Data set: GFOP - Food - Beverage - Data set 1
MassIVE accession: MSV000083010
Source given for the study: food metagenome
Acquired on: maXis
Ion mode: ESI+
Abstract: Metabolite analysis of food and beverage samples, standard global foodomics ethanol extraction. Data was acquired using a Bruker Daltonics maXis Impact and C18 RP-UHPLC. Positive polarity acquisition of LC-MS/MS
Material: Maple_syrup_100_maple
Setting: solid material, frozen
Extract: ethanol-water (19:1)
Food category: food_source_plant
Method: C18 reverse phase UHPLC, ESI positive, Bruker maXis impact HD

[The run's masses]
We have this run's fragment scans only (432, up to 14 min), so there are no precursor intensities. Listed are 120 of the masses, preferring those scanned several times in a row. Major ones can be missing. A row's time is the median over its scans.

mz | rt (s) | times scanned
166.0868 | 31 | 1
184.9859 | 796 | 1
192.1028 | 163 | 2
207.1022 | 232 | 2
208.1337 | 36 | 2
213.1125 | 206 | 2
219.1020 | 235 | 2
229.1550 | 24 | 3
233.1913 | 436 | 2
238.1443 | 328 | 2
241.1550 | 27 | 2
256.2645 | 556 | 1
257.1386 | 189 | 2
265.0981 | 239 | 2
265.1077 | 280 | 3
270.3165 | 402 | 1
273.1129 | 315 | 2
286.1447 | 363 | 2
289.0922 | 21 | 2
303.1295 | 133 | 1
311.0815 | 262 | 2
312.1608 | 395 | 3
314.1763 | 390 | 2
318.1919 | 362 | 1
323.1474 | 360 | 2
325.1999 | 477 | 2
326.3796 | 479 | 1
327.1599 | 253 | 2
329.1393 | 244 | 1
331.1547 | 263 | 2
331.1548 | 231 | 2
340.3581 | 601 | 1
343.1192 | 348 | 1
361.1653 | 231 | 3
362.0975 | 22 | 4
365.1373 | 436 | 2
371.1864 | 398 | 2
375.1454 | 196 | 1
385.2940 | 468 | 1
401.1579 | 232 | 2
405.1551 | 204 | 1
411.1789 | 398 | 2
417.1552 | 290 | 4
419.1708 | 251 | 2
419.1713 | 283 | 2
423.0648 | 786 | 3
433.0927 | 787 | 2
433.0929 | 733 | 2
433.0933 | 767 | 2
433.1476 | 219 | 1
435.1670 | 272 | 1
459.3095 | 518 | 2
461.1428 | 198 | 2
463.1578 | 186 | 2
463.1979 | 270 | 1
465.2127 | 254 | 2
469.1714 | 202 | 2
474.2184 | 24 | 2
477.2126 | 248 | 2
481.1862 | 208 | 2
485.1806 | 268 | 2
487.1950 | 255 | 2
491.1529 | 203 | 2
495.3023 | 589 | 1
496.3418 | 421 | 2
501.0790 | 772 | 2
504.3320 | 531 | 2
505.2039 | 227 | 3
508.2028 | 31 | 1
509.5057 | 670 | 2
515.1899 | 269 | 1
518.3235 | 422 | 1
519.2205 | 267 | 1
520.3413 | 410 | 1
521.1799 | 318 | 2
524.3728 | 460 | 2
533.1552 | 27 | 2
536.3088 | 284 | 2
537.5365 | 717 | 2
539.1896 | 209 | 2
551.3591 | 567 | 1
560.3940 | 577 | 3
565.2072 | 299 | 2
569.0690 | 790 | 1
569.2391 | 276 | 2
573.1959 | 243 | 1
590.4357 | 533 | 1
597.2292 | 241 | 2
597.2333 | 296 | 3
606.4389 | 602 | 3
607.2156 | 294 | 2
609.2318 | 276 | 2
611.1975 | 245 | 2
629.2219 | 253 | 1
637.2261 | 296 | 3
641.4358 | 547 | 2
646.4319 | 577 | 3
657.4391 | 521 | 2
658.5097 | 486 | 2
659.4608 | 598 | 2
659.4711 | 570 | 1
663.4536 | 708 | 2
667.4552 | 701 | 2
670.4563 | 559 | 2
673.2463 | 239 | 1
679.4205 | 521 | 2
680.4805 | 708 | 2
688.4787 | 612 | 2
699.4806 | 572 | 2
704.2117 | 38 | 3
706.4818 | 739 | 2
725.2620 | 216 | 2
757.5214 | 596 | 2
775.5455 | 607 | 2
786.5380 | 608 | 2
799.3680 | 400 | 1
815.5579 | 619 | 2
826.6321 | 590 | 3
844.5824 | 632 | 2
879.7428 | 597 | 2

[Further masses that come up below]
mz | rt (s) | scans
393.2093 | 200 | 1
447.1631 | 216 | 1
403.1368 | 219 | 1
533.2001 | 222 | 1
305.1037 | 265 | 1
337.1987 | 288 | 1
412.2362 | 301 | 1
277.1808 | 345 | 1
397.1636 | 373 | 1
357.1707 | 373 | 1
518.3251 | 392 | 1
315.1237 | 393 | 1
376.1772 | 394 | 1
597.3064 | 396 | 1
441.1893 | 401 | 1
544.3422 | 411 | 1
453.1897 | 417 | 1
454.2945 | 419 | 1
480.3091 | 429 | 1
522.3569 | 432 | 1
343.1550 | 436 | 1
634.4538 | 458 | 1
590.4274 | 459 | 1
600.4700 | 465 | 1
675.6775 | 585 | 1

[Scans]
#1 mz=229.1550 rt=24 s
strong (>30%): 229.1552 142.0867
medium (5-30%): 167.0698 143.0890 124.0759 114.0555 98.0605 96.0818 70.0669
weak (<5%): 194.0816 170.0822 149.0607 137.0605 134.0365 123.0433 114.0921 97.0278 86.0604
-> Tentatively Tmap, CC(C(=O)N1CCCC1C(=O)[O-])[N+](C)(C)C (C11H21N2O3, [M]+). (p = 0.66).
Chance of each structure: Tmap, CC(C(=O)N1CCCC1C(=O)[O-])[N+](C)(C)C as [M]+ (0.66); C[N+](C)(C)CCC(=O)N1CCCC1C(=O)O as [M]+ (in silico) (0.03); none of these (0.31)
Fragment ions: 229.1552 C11H21N2O3+ precursor; 142.0867 C7H12NO2+ (C4H9NO lost); 124.0759 C7H10NO+ (C4H11NO2 lost); 114.0555 C5H8NO2+ (C6H13NO lost); 98.0605 C5H8NO+ (C6H13NO2 lost); 96.0818 C6H10N+ (C5H11NO3 lost)

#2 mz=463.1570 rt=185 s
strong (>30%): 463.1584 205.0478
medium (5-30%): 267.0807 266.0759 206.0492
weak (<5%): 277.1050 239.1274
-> Tentatively COc1cc(C(O)C(CO)Oc2c(OC)cc(C(O)C(O)CO)cc2OC)ccc1O or a related isomer (C21H28O10, [M+Na]+). (p = 0.52).
Chance of each structure for C21H28O10 [M+Na]+: COc1cc(C(O)C(CO)Oc2c(OC)cc(C(O)C(O)CO)cc2OC)ccc1O (0.48); none of these (0.52)
Fragment ions: 463.1584 C21H28NaO10+ precursor; 277.1050 C13H18NaO5+ (C8H10O5 lost); 239.1274 C11H20NaO4+; 205.0478 C9H10NaO4+

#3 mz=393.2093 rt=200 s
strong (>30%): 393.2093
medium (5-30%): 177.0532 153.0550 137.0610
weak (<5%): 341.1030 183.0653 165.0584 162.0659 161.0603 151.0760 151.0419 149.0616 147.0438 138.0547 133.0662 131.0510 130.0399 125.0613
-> Tentatively Octaethylene glycol, OCCOCCOCCOCCOCCOCCOCCOCCO (C16H34O9, [M+Na]+). Another ion of the same compound would help confirm this. (p = 0.52).
Fragment ions: 393.2093 C16H34NaO9+ precursor; 183.0653 C9H11O4+; 161.0603 C10H9O2+; 153.0550 C8H9O3+; 151.0760 C9H11O2+; 147.0438 C9H7O2+; 137.0610 C8H9O2+; 133.0662 C9H9O+; 125.0613 C7H9O2+

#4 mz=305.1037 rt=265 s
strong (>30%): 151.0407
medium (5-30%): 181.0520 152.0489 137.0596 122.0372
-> Tentatively Heraclenol, CC(C)(O)C(O)COc1c2occc2cc2ccc(=O)oc12 (C16H16O6, [M+H]+). This scan alone may not settle the call. (p = 0.51).
Chance of each structure for C16H16O6 [M+H]+: Heraclenol, CC(C)(O)C(O)COc1c2occc2cc2ccc(=O)oc12 (0.51); none of these (0.49)
Fragment ions: 151.0407 C8H7O3+ (C8H10O3 lost); 137.0596 C8H9O2+ (C8H8O4 lost)

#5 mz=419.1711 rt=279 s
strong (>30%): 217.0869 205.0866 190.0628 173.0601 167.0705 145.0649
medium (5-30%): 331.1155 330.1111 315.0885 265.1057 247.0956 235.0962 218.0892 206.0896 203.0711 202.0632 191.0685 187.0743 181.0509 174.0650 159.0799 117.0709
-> C22H26O8, [M+H]+: syringaresinol or an isomer (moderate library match). COc1cc(C2OCC3C(c4cc(OC)c(O)c(OC)c4)OCC23)cc(OC)c1O.
Fragment ions: 330.1111 C18H18O6+•; 315.0885 C17H15O6+ (C5H12O2 lost); 217.0869 C13H13O3+; 205.0866 C12H13O3+; 203.0711 C12H11O3+; 190.0628 C11H10O3+•; 173.0601 C11H9O2+; 167.0705 C9H11O3+; 145.0649 C10H9O+; 117.0709 C9H9+

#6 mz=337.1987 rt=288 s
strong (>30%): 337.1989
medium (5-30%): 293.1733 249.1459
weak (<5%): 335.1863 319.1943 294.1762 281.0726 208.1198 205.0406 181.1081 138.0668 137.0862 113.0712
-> Likely C1CN(c2nc(N3CCOCC3)nc(N3CCOCC3)n2)CCO1 (C15H24N6O3, [M+H]+). (p = 0.74).
Chance of each structure for C15H24N6O3 [M+H]+: C1CN(c2nc(N3CCOCC3)nc(N3CCOCC3)n2)CCO1 (0.74); 4-(3,5-dimorpholin-4-yl-1,2,4-triazin-6-yl)morpholine, C1CN(c2nnc(N3CCOCC3)c(N3CCOCC3)n2)CCO1 (0.04); none of these (0.22)
Fragment ions: 337.1989 C15H25N6O3+ precursor; 293.1733 C13H21N6O2+ (C2H4O lost); 249.1459 C11H17N6O+ (C4H8O2 lost); 138.0668 C6H8N3O+ (C9H17N3O2 lost); 113.0712 C5H9N2O+

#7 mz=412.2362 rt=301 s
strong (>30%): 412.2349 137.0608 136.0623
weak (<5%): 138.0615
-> Tentatively CCCCCC(CC(=O)CCc1ccc(O)c(OC)c1)n1cnc2c(N)ncnc21 (C22H29N5O3, [M+H]+). (p = 0.65).
Chance of each structure for C22H29N5O3 [M+H]+: CCCCCC(CC(=O)CCc1ccc(O)c(OC)c1)n1cnc2c(N)ncnc21 (0.65); none of these (0.35)
Fragment ions: 412.2349 C22H30N5O3+ precursor; 137.0608 C8H9O2+; 136.0623 C5H6N5+

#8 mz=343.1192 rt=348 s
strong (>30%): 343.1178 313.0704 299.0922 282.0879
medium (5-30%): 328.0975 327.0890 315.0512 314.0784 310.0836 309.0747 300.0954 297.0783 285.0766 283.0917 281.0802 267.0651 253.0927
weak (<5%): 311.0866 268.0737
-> C19H18O6, seen as [M+H]+. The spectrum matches Scutellarein tetramethyl ether, COc1ccc(-c2cc(=O)c3c(OC)c(OC)c(OC)cc3o2)cc1 (MSI level 2). Could also be zapotin (COc1cccc(OC)c1-c1cc(=O)c2c(OC)c(OC)ccc2o1).
Fragment ions: 343.1178 C19H19O6+ precursor; 327.0890 C18H15O6+ (CH4 lost); 310.0836 C18H14O5+•; 299.0922 C17H15O5+ (C2H4O lost); 297.0783 C17H13O5+ (C2H6O lost); 285.0766 C16H13O5+ (C3H6O lost)

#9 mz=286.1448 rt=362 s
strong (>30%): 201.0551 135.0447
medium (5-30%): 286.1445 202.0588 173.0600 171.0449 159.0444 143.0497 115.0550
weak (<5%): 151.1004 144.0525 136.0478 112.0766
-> Piperine, C17H19NO3, [M+H]+, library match (level 2). SMILES O=C(C=CC=Cc1ccc2c(c1)OCO2)N1CCCCC1 Regioisomers cannot be ruled out by MS2.
Fragment ions: 286.1445 C17H20NO3+ precursor; 201.0551 C12H9O3+ (piece *C(=O)C=CC=Cc1ccc2c(c1)OCO2); 173.0600 C11H9O2+ (piece *C=CC=Cc1ccc2c(c1)OCO2); 171.0449 C11H7O2+ (C6H13NO lost); 159.0444 C10H7O2+ (C7H13NO lost); 143.0497 C10H7O+ (C7H13NO2 lost); 135.0447 C8H7O2+ (C9H13NO lost); 115.0550 C9H7+ (C8H13NO3 lost); 112.0766 C6H10NO+ (piece *C(=O)N1CCCCC1)

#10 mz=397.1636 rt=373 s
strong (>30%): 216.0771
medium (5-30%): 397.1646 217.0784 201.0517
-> Likely C=CCc1cc(OC)c(OC(C)C(O)c2ccc(O)c(OC)c2)c(OC)c1 (C21H26O6, [M+Na]+). (p = 0.78).
Chance of each structure for C21H26O6 [M+Na]+: C=CCc1cc(OC)c(OC(C)C(O)c2ccc(O)c(OC)c2)c(OC)c1 (0.78); none of these (0.22)
Fragment ions: 397.1646 C21H26NaO6+ precursor; 216.0771 C11H13NaO3+•

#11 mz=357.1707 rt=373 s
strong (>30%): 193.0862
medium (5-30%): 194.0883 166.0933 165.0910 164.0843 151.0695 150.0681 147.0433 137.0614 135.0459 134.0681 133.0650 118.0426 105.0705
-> Level 2: 4-[2-(2,6-dimethoxy-4-prop-2-enylphenoxy)-1-hydroxypropyl]-2-methoxyphenol | C21H26O6 | [M+H-H2O]+ | C=CCc1cc(OC)c(OC(C)C(O)c2ccc(O)c(OC)c2)c(OC)c1.
Fragment ions: 193.0862 C11H13O3+ (piece *Oc1c(OC)cc(CC=C)cc1OC); 165.0910 C10H13O2+ (C11H12O3 lost); 150.0681 C9H10O2+•; 133.0650 C9H9O+; 118.0426 C8H6O+•; 105.0705 C8H9+

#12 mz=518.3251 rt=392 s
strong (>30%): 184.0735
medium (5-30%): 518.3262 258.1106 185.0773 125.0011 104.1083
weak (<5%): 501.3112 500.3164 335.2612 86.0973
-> [M+H]+ of LPC 18:3, C26H48NO7P (rule-based lipid annotation). The chain is known only by its carbons and double bonds.
Fragment ions: 518.3262 C26H49NO7P+ precursor; 258.1106 C8H21NO6P+; 184.0735 C5H15NO4P+; 125.0011 C2H6O4P+; 104.1083 C5H14NO+

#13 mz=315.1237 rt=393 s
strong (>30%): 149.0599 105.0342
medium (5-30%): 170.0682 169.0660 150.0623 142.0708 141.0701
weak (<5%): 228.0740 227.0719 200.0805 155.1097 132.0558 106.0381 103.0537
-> Tentatively Diethylene glycol dibenzoate, O=C(OCCOCCOC(=O)c1ccccc1)c1ccccc1 (C18H18O5, [M+H]+). (p = 0.66).
Chance of each structure for C18H18O5 [M+H]+: Diethylene glycol dibenzoate, O=C(OCCOCCOC(=O)c1ccccc1)c1ccccc1 (0.66); none of these (0.34)
Fragment ions: 169.0660 C12H9O+ (C6H10O4 lost); 149.0599 C9H9O2+ (C9H10O3 lost); 141.0701 C11H9+ (C7H10O5 lost); 105.0342 C7H5O+

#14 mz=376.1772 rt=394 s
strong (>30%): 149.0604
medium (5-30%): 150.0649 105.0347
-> C20H22O6, seen as [M+NH4]+; assigned to Triethylene glycol dibenzoate, O=C(OCCOCCOCCOC(=O)c1ccccc1)c1ccccc1. (p = 0.97).
Chance of each structure for C20H22O6 [M+NH4]+: Triethylene glycol dibenzoate, O=C(OCCOCCOCCOC(=O)c1ccccc1)c1ccccc1 (0.97); none of these (0.03)
Fragment ions: 149.0604 C9H9O2+ (piece *CCOC(=O)c1ccccc1); 105.0347 C7H5O+ benzoyl

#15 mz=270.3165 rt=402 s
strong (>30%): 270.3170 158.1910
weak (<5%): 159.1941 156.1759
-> Likely Dimethyldioctylammonium, CCCCCCCC[N+](C)(C)CCCCCCCC (C18H40N, [M]+). (p = 0.83). Likely class: Organonitrogen compounds.
Chance of each structure for C18H40N [M]+: Dimethyldioctylammonium, CCCCCCCC[N+](C)(C)CCCCCCCC (0.83); none of these (0.17)
Fragment ions: 270.3170 C18H40N+ precursor; 158.1910 C10H24N+ (C8H16 lost); 156.1759 C10H22N+ (C8H18 lost)

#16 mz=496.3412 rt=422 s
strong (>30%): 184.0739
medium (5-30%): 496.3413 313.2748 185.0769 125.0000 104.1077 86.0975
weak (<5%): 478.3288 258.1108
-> Lipid: LPC 16:0 (C24H50NO7P, [M+H]+). Branching and the place of the chain on the backbone are not determined.
Fragment ions: 496.3413 C24H51NO7P+ precursor; 313.2748 C19H37O3+ (C5H14NO4P lost); 184.0739 C5H15NO4P+; 125.0000 C2H6O4P+; 104.1077 C5H14NO+; 86.0975 C5H12N+

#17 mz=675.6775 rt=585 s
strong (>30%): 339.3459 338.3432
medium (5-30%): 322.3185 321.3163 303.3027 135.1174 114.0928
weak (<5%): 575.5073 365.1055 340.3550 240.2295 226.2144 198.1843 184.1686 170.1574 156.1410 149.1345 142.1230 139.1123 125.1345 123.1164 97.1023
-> Tentatively the lipid FA 22:1 amide (C22H43NO, [2M+H]+). Another ion of the same compound would help confirm this. (p = 0.52).
Fragment ions: 338.3432 C22H44NO+; 321.3163 C22H41O+; 303.3027 C17H39N2O2+; 139.1123 C9H15O+; 135.1174 C10H15+; 114.0928 C6H12NO+; 97.1023 C7H13+

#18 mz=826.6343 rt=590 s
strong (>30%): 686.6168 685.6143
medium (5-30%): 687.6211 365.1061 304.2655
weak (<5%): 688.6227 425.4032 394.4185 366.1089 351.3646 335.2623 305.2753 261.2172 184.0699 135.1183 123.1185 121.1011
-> Fragments are those of a phosphatidylethanolamine. Mass fits PE 42:3, C47H88NO8P, as [M+H]+. Only the total of carbons and double bonds is known.
Fragment ions: 685.6143 C45H81O4+ (C2H8NO4P lost); 304.2655 C20H34NO+

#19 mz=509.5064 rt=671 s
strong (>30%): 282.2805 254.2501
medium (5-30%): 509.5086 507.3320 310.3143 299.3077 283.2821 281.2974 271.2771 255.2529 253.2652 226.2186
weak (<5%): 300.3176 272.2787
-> Tentatively N-[2-(tetradecanoylamino)ethyl]hexadecanamide, CCCCCCCCCCCCCCCC(=O)NCCNC(=O)CCCCCCCCCCCCC or a related isomer (C32H64N2O2, [M+H]+). (p = 0.50).
Fragment ions: 509.5086 C32H65N2O2+ precursor; 299.3077 C18H39N2O+; 282.2805 C18H36NO+; 281.2974 C18H37N2+; 254.2501 C16H32NO+; 253.2652 C16H33N2+; 226.2186 C14H28NO+

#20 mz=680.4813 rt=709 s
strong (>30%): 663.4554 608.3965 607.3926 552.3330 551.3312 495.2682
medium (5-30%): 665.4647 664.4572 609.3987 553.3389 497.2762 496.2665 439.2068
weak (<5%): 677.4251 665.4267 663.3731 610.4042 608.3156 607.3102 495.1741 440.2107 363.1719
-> Likely Tris(2,4-di-tert-butylphenyl)phosphate, CC(C)(C)c1ccc(OP(=O)(Oc2ccc(C(C)(C)C)cc2C(C)(C)C)Oc2ccc(C(C)(C)C)cc2C(C)(C)C)c(C(C)(C)C)c1 (C42H63O4P, [M+NH4]+). This scan alone may not settle the call. (p = 0.75).
Chance of each structure for C42H63O4P [M+NH4]+: Tris(2,4-di-tert-butylphenyl)phosphate, CC(C)(C)c1ccc(OP(=O)(Oc2ccc(C(C)(C)C)cc2C(C)(C)C)Oc2ccc(C(C)(C)C)cc2C(C)(C)C)c(C(C)(C)C)c1 (0.75); none of these (0.25)
Fragment ions: 663.4554 C42H64O4P+ (NH3 lost); 607.3926 C38H56O4P+ (C4H11N lost); 551.3312 C34H48O4P+ (C8H19N lost); 495.2682 C30H40O4P+ (C12H27N lost); 439.2068 C26H32O4P+

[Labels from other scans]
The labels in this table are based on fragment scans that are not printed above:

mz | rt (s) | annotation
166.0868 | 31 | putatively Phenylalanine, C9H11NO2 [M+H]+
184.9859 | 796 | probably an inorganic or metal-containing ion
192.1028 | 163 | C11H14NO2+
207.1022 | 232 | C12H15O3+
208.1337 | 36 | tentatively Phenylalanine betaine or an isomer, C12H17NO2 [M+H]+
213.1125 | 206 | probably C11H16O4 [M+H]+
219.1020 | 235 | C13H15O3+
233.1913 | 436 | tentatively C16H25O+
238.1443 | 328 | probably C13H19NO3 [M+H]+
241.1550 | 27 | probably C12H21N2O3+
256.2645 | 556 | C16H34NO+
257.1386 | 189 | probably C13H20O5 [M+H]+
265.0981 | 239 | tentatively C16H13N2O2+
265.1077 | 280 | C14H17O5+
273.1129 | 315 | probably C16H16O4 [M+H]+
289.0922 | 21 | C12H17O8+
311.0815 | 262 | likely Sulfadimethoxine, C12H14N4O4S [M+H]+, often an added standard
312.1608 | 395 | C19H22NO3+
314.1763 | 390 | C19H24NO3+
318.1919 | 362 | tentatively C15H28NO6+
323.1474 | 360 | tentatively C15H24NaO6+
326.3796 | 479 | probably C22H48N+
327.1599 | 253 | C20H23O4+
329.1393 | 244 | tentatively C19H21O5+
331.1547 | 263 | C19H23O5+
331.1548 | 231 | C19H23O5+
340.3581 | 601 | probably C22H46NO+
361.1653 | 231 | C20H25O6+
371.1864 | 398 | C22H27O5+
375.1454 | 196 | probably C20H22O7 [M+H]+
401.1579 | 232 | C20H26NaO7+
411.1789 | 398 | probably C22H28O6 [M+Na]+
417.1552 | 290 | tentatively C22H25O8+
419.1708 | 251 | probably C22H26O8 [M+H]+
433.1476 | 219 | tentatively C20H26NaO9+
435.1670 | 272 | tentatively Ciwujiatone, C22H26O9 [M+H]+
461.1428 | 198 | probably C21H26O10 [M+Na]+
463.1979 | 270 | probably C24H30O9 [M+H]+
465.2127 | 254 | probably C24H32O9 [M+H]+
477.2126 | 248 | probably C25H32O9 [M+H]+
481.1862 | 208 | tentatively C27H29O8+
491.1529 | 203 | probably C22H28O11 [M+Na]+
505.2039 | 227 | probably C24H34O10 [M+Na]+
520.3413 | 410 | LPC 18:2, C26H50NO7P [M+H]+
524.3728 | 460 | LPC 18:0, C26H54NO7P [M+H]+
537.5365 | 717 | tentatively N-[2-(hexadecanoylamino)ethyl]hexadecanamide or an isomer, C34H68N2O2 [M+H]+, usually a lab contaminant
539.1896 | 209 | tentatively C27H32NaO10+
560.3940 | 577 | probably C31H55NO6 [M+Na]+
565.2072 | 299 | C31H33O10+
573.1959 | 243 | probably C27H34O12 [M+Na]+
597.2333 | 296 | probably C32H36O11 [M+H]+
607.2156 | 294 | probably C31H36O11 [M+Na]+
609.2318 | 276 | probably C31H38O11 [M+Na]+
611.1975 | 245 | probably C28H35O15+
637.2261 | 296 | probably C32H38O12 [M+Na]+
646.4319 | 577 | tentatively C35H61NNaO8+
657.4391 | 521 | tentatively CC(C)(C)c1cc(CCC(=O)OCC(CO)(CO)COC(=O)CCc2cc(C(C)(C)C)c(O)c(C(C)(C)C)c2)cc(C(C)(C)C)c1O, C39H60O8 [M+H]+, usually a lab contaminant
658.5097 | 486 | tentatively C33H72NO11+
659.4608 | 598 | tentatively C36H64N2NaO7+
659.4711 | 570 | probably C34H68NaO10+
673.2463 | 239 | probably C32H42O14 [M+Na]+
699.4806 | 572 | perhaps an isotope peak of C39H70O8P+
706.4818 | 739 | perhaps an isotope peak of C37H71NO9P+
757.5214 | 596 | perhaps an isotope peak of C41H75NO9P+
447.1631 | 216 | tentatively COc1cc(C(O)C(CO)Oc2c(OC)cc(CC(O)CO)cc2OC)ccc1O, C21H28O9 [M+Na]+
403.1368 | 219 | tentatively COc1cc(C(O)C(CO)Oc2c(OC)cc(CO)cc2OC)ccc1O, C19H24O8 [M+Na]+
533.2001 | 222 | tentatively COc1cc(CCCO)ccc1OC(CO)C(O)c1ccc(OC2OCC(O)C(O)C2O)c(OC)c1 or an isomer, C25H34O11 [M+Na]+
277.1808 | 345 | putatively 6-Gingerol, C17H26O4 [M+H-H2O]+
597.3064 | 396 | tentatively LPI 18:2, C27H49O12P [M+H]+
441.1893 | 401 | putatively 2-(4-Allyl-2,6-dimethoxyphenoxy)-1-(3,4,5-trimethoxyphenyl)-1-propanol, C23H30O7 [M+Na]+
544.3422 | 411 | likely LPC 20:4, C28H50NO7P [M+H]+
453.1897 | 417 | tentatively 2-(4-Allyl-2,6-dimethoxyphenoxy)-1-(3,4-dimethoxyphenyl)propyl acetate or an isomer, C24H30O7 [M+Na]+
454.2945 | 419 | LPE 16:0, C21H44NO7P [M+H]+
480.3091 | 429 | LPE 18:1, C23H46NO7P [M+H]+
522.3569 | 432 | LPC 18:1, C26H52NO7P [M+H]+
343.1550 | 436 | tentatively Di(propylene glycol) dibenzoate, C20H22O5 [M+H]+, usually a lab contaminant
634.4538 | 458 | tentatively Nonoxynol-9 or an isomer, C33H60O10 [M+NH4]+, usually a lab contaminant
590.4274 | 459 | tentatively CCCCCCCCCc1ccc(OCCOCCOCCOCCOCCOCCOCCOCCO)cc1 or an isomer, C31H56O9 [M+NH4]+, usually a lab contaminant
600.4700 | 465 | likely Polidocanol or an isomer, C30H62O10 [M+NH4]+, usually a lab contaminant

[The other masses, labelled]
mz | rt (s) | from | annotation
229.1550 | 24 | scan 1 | tentatively Tmap, C11H21N2O3 [M]+
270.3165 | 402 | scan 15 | likely Dimethyldioctylammonium, C18H40N [M]+, usually a lab contaminant
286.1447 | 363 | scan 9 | putatively Piperine, C17H19NO3 [M+H]+
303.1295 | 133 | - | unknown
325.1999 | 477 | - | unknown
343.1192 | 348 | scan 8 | putatively Scutellarein tetramethyl ether or an isomer, C19H18O6 [M+H]+
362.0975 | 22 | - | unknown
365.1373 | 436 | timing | probably [M+Na]+ of the molecule that gives 343.1550 (tentatively Di(propylene glycol) dibenzoate), usually a lab contaminant
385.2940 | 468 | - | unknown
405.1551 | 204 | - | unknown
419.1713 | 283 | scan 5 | tentatively syringaresinol or an isomer, C22H26O8 [M+H]+
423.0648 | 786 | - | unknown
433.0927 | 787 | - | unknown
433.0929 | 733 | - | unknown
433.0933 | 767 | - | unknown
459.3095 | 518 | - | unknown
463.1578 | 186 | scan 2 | tentatively COc1cc(C(O)C(CO)Oc2c(OC)cc(C(O)C(O)CO)cc2OC)ccc1O or an isomer, C21H28O10 [M+Na]+
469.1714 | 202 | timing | probably [M+H]+ of the molecule that gives 491.1529 (C22H28O11)
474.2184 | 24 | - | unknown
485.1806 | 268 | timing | probably [M+Na]+ of the molecule that gives 463.1979 (C24H30O9)
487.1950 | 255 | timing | probably [M+Na]+ of the molecule that gives 465.2127 (C24H32O9)
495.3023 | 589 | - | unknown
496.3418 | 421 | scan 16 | LPC 16:0, C24H50NO7P [M+H]+
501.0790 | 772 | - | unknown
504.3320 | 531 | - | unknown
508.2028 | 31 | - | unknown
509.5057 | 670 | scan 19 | tentatively N-[2-(tetradecanoylamino)ethyl]hexadecanamide or an isomer, C32H64N2O2 [M+H]+, usually a lab contaminant
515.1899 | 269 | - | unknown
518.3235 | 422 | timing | probably [M+Na]+ of the molecule that gives 496.3418 (LPC 16:0)
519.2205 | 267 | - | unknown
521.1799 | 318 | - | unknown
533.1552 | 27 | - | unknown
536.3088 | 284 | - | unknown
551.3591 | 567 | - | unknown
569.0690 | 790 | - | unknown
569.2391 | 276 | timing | probably [M+H-H2O]+ of the molecule that gives 609.2318 (C31H38O11)
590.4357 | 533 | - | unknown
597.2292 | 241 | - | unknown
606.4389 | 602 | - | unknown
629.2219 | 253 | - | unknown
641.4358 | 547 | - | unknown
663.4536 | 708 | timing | probably [M+H]+ of the molecule that gives 680.4805 (likely Tris(2,4-di-tert-butylphenyl)phosphate), usually a lab contaminant
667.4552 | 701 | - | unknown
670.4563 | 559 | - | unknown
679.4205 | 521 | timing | probably [M+Na]+ of the molecule that gives 657.4391 (C39H60O8), usually a lab contaminant
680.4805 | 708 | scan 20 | likely Tris(2,4-di-tert-butylphenyl)phosphate, C42H63O4P [M+NH4]+, usually a lab contaminant
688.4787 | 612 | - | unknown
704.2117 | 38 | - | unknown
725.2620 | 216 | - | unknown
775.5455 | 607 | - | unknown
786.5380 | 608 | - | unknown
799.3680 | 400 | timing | probably [2M+Na]+ of the molecule that gives 411.1789 (C22H28O6)
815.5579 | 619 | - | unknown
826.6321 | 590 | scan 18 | PE 42:3, C47H88NO8P [M+H]+
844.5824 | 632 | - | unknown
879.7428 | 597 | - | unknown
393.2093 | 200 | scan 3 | tentatively Octaethylene glycol, C16H34O9 [M+Na]+, usually a lab contaminant
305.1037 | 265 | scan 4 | tentatively Heraclenol, C16H16O6 [M+H]+
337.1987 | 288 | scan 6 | likely C1CN(c2nc(N3CCOCC3)nc(N3CCOCC3)n2)CCO1, C15H24N6O3 [M+H]+, usually a lab contaminant
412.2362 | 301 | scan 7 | tentatively CCCCCC(CC(=O)CCc1ccc(O)c(OC)c1)n1cnc2c(N)ncnc21, C22H29N5O3 [M+H]+
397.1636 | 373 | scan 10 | likely C=CCc1cc(OC)c(OC(C)C(O)c2ccc(O)c(OC)c2)c(OC)c1, C21H26O6 [M+Na]+
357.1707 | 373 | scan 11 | putatively 4-[2-(2,6-dimethoxy-4-prop-2-enylphenoxy)-1-hydroxypropyl]-2-methoxyphenol, C21H26O6 [M+H-H2O]+
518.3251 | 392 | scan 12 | LPC 18:3, C26H48NO7P [M+H]+
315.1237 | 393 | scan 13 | tentatively Diethylene glycol dibenzoate, C18H18O5 [M+H]+, usually a lab contaminant
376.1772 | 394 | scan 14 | Triethylene glycol dibenzoate, C20H22O6 [M+NH4]+, usually a lab contaminant
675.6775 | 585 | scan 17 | tentatively FA 22:1 amide, C22H43NO [2M+H]+, usually a lab contaminant

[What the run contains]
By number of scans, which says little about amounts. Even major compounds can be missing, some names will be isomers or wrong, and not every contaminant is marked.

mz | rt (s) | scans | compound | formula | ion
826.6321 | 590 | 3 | PE 42:3 | C47H88NO8P | [M+H]+
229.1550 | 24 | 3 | tentatively Tmap | C11H21N2O3 | [M]+
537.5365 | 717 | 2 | tentatively N-[2-(hexadecanoylamino)ethyl]hexadecanamide or an isomer, usually a lab contaminant | C34H68N2O2 | [M+H]+
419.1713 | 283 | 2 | tentatively syringaresinol or an isomer | C22H26O8 | [M+H]+
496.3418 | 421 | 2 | LPC 16:0 | C24H50NO7P | [M+H]+
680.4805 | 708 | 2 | likely Tris(2,4-di-tert-butylphenyl)phosphate, usually a lab contaminant | C42H63O4P | [M+NH4]+
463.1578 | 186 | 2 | tentatively COc1cc(C(O)C(CO)Oc2c(OC)cc(C(O)C(O)CO)cc2OC)ccc1O or an isomer | C21H28O10 | [M+Na]+
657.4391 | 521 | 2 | tentatively CC(C)(C)c1cc(CCC(=O)OCC(CO)(CO)COC(=O)CCc2cc(C(C)(C)C)c(O)c(C(C)(C)C)c2)cc(C(C)(C)C)c1O, usually a lab contaminant | C39H60O8 | [M+H]+
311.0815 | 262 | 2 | likely Sulfadimethoxine, often an added standard | C12H14N4O4S | [M+H]+
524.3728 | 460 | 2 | LPC 18:0 | C26H54NO7P | [M+H]+
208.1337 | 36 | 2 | tentatively Phenylalanine betaine or an isomer | C12H17NO2 | [M+H]+
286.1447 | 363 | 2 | putatively Piperine | C17H19NO3 | [M+H]+
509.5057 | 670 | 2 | tentatively N-[2-(tetradecanoylamino)ethyl]hexadecanamide or an isomer, usually a lab contaminant | C32H64N2O2 | [M+H]+
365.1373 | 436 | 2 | tentatively Di(propylene glycol) dibenzoate, usually a lab contaminant | C20H22O5 | probably [M+Na]+
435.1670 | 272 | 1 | tentatively Ciwujiatone | C22H26O9 | [M+H]+
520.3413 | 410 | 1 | LPC 18:2 | C26H50NO7P | [M+H]+
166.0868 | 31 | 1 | putatively Phenylalanine | C9H11NO2 | [M+H]+
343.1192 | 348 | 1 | putatively Scutellarein tetramethyl ether or an isomer | C19H18O6 | [M+H]+
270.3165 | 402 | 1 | likely Dimethyldioctylammonium, usually a lab contaminant | C18H40N | [M]+
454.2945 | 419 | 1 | LPE 16:0 | C21H44NO7P | [M+H]+
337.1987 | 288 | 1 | likely C1CN(c2nc(N3CCOCC3)nc(N3CCOCC3)n2)CCO1, usually a lab contaminant | C15H24N6O3 | [M+H]+
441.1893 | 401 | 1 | putatively 2-(4-Allyl-2,6-dimethoxyphenoxy)-1-(3,4,5-trimethoxyphenyl)-1-propanol | C23H30O7 | [M+Na]+
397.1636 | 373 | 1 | likely C=CCc1cc(OC)c(OC(C)C(O)c2ccc(O)c(OC)c2)c(OC)c1 | C21H26O6 | [M+Na]+
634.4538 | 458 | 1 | tentatively Nonoxynol-9 or an isomer, usually a lab contaminant | C33H60O10 | [M+NH4]+
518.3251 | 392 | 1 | LPC 18:3 | C26H48NO7P | [M+H]+
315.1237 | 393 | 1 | tentatively Diethylene glycol dibenzoate, usually a lab contaminant | C18H18O5 | [M+H]+
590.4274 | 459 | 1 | tentatively CCCCCCCCCc1ccc(OCCOCCOCCOCCOCCOCCOCCOCCO)cc1 or an isomer, usually a lab contaminant | C31H56O9 | [M+NH4]+
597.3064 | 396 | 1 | tentatively LPI 18:2 | C27H49O12P | [M+H]+
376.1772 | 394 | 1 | Triethylene glycol dibenzoate, usually a lab contaminant | C20H22O6 | [M+NH4]+
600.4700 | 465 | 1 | likely Polidocanol or an isomer, usually a lab contaminant | C30H62O10 | [M+NH4]+
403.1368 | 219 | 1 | tentatively COc1cc(C(O)C(CO)Oc2c(OC)cc(CO)cc2OC)ccc1O | C19H24O8 | [M+Na]+
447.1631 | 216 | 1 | tentatively COc1cc(C(O)C(CO)Oc2c(OC)cc(CC(O)CO)cc2OC)ccc1O | C21H28O9 | [M+Na]+
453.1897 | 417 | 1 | tentatively 2-(4-Allyl-2,6-dimethoxyphenoxy)-1-(3,4-dimethoxyphenyl)propyl acetate or an isomer | C24H30O7 | [M+Na]+
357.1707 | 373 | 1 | putatively 4-[2-(2,6-dimethoxy-4-prop-2-enylphenoxy)-1-hydroxypropyl]-2-methoxyphenol | C21H26O6 | [M+H-H2O]+
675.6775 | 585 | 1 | tentatively FA 22:1 amide, usually a lab contaminant | C22H43NO | [2M+H]+
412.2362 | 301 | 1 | tentatively CCCCCC(CC(=O)CCc1ccc(O)c(OC)c1)n1cnc2c(N)ncnc21 | C22H29N5O3 | [M+H]+
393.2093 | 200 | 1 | tentatively Octaethylene glycol, usually a lab contaminant | C16H34O9 | [M+Na]+
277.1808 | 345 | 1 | putatively 6-Gingerol | C17H26O4 | [M+H-H2O]+
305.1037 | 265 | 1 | tentatively Heraclenol | C16H16O6 | [M+H]+
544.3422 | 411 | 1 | likely LPC 20:4 | C28H50NO7P | [M+H]+
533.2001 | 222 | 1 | tentatively COc1cc(CCCO)ccc1OC(CO)C(O)c1ccc(OC2OCC(O)C(O)C2O)c(OC)c1 or an isomer | C25H34O11 | [M+Na]+
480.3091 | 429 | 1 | LPE 18:1 | C23H46NO7P | [M+H]+
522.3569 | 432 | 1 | LPC 18:1 | C26H52NO7P | [M+H]+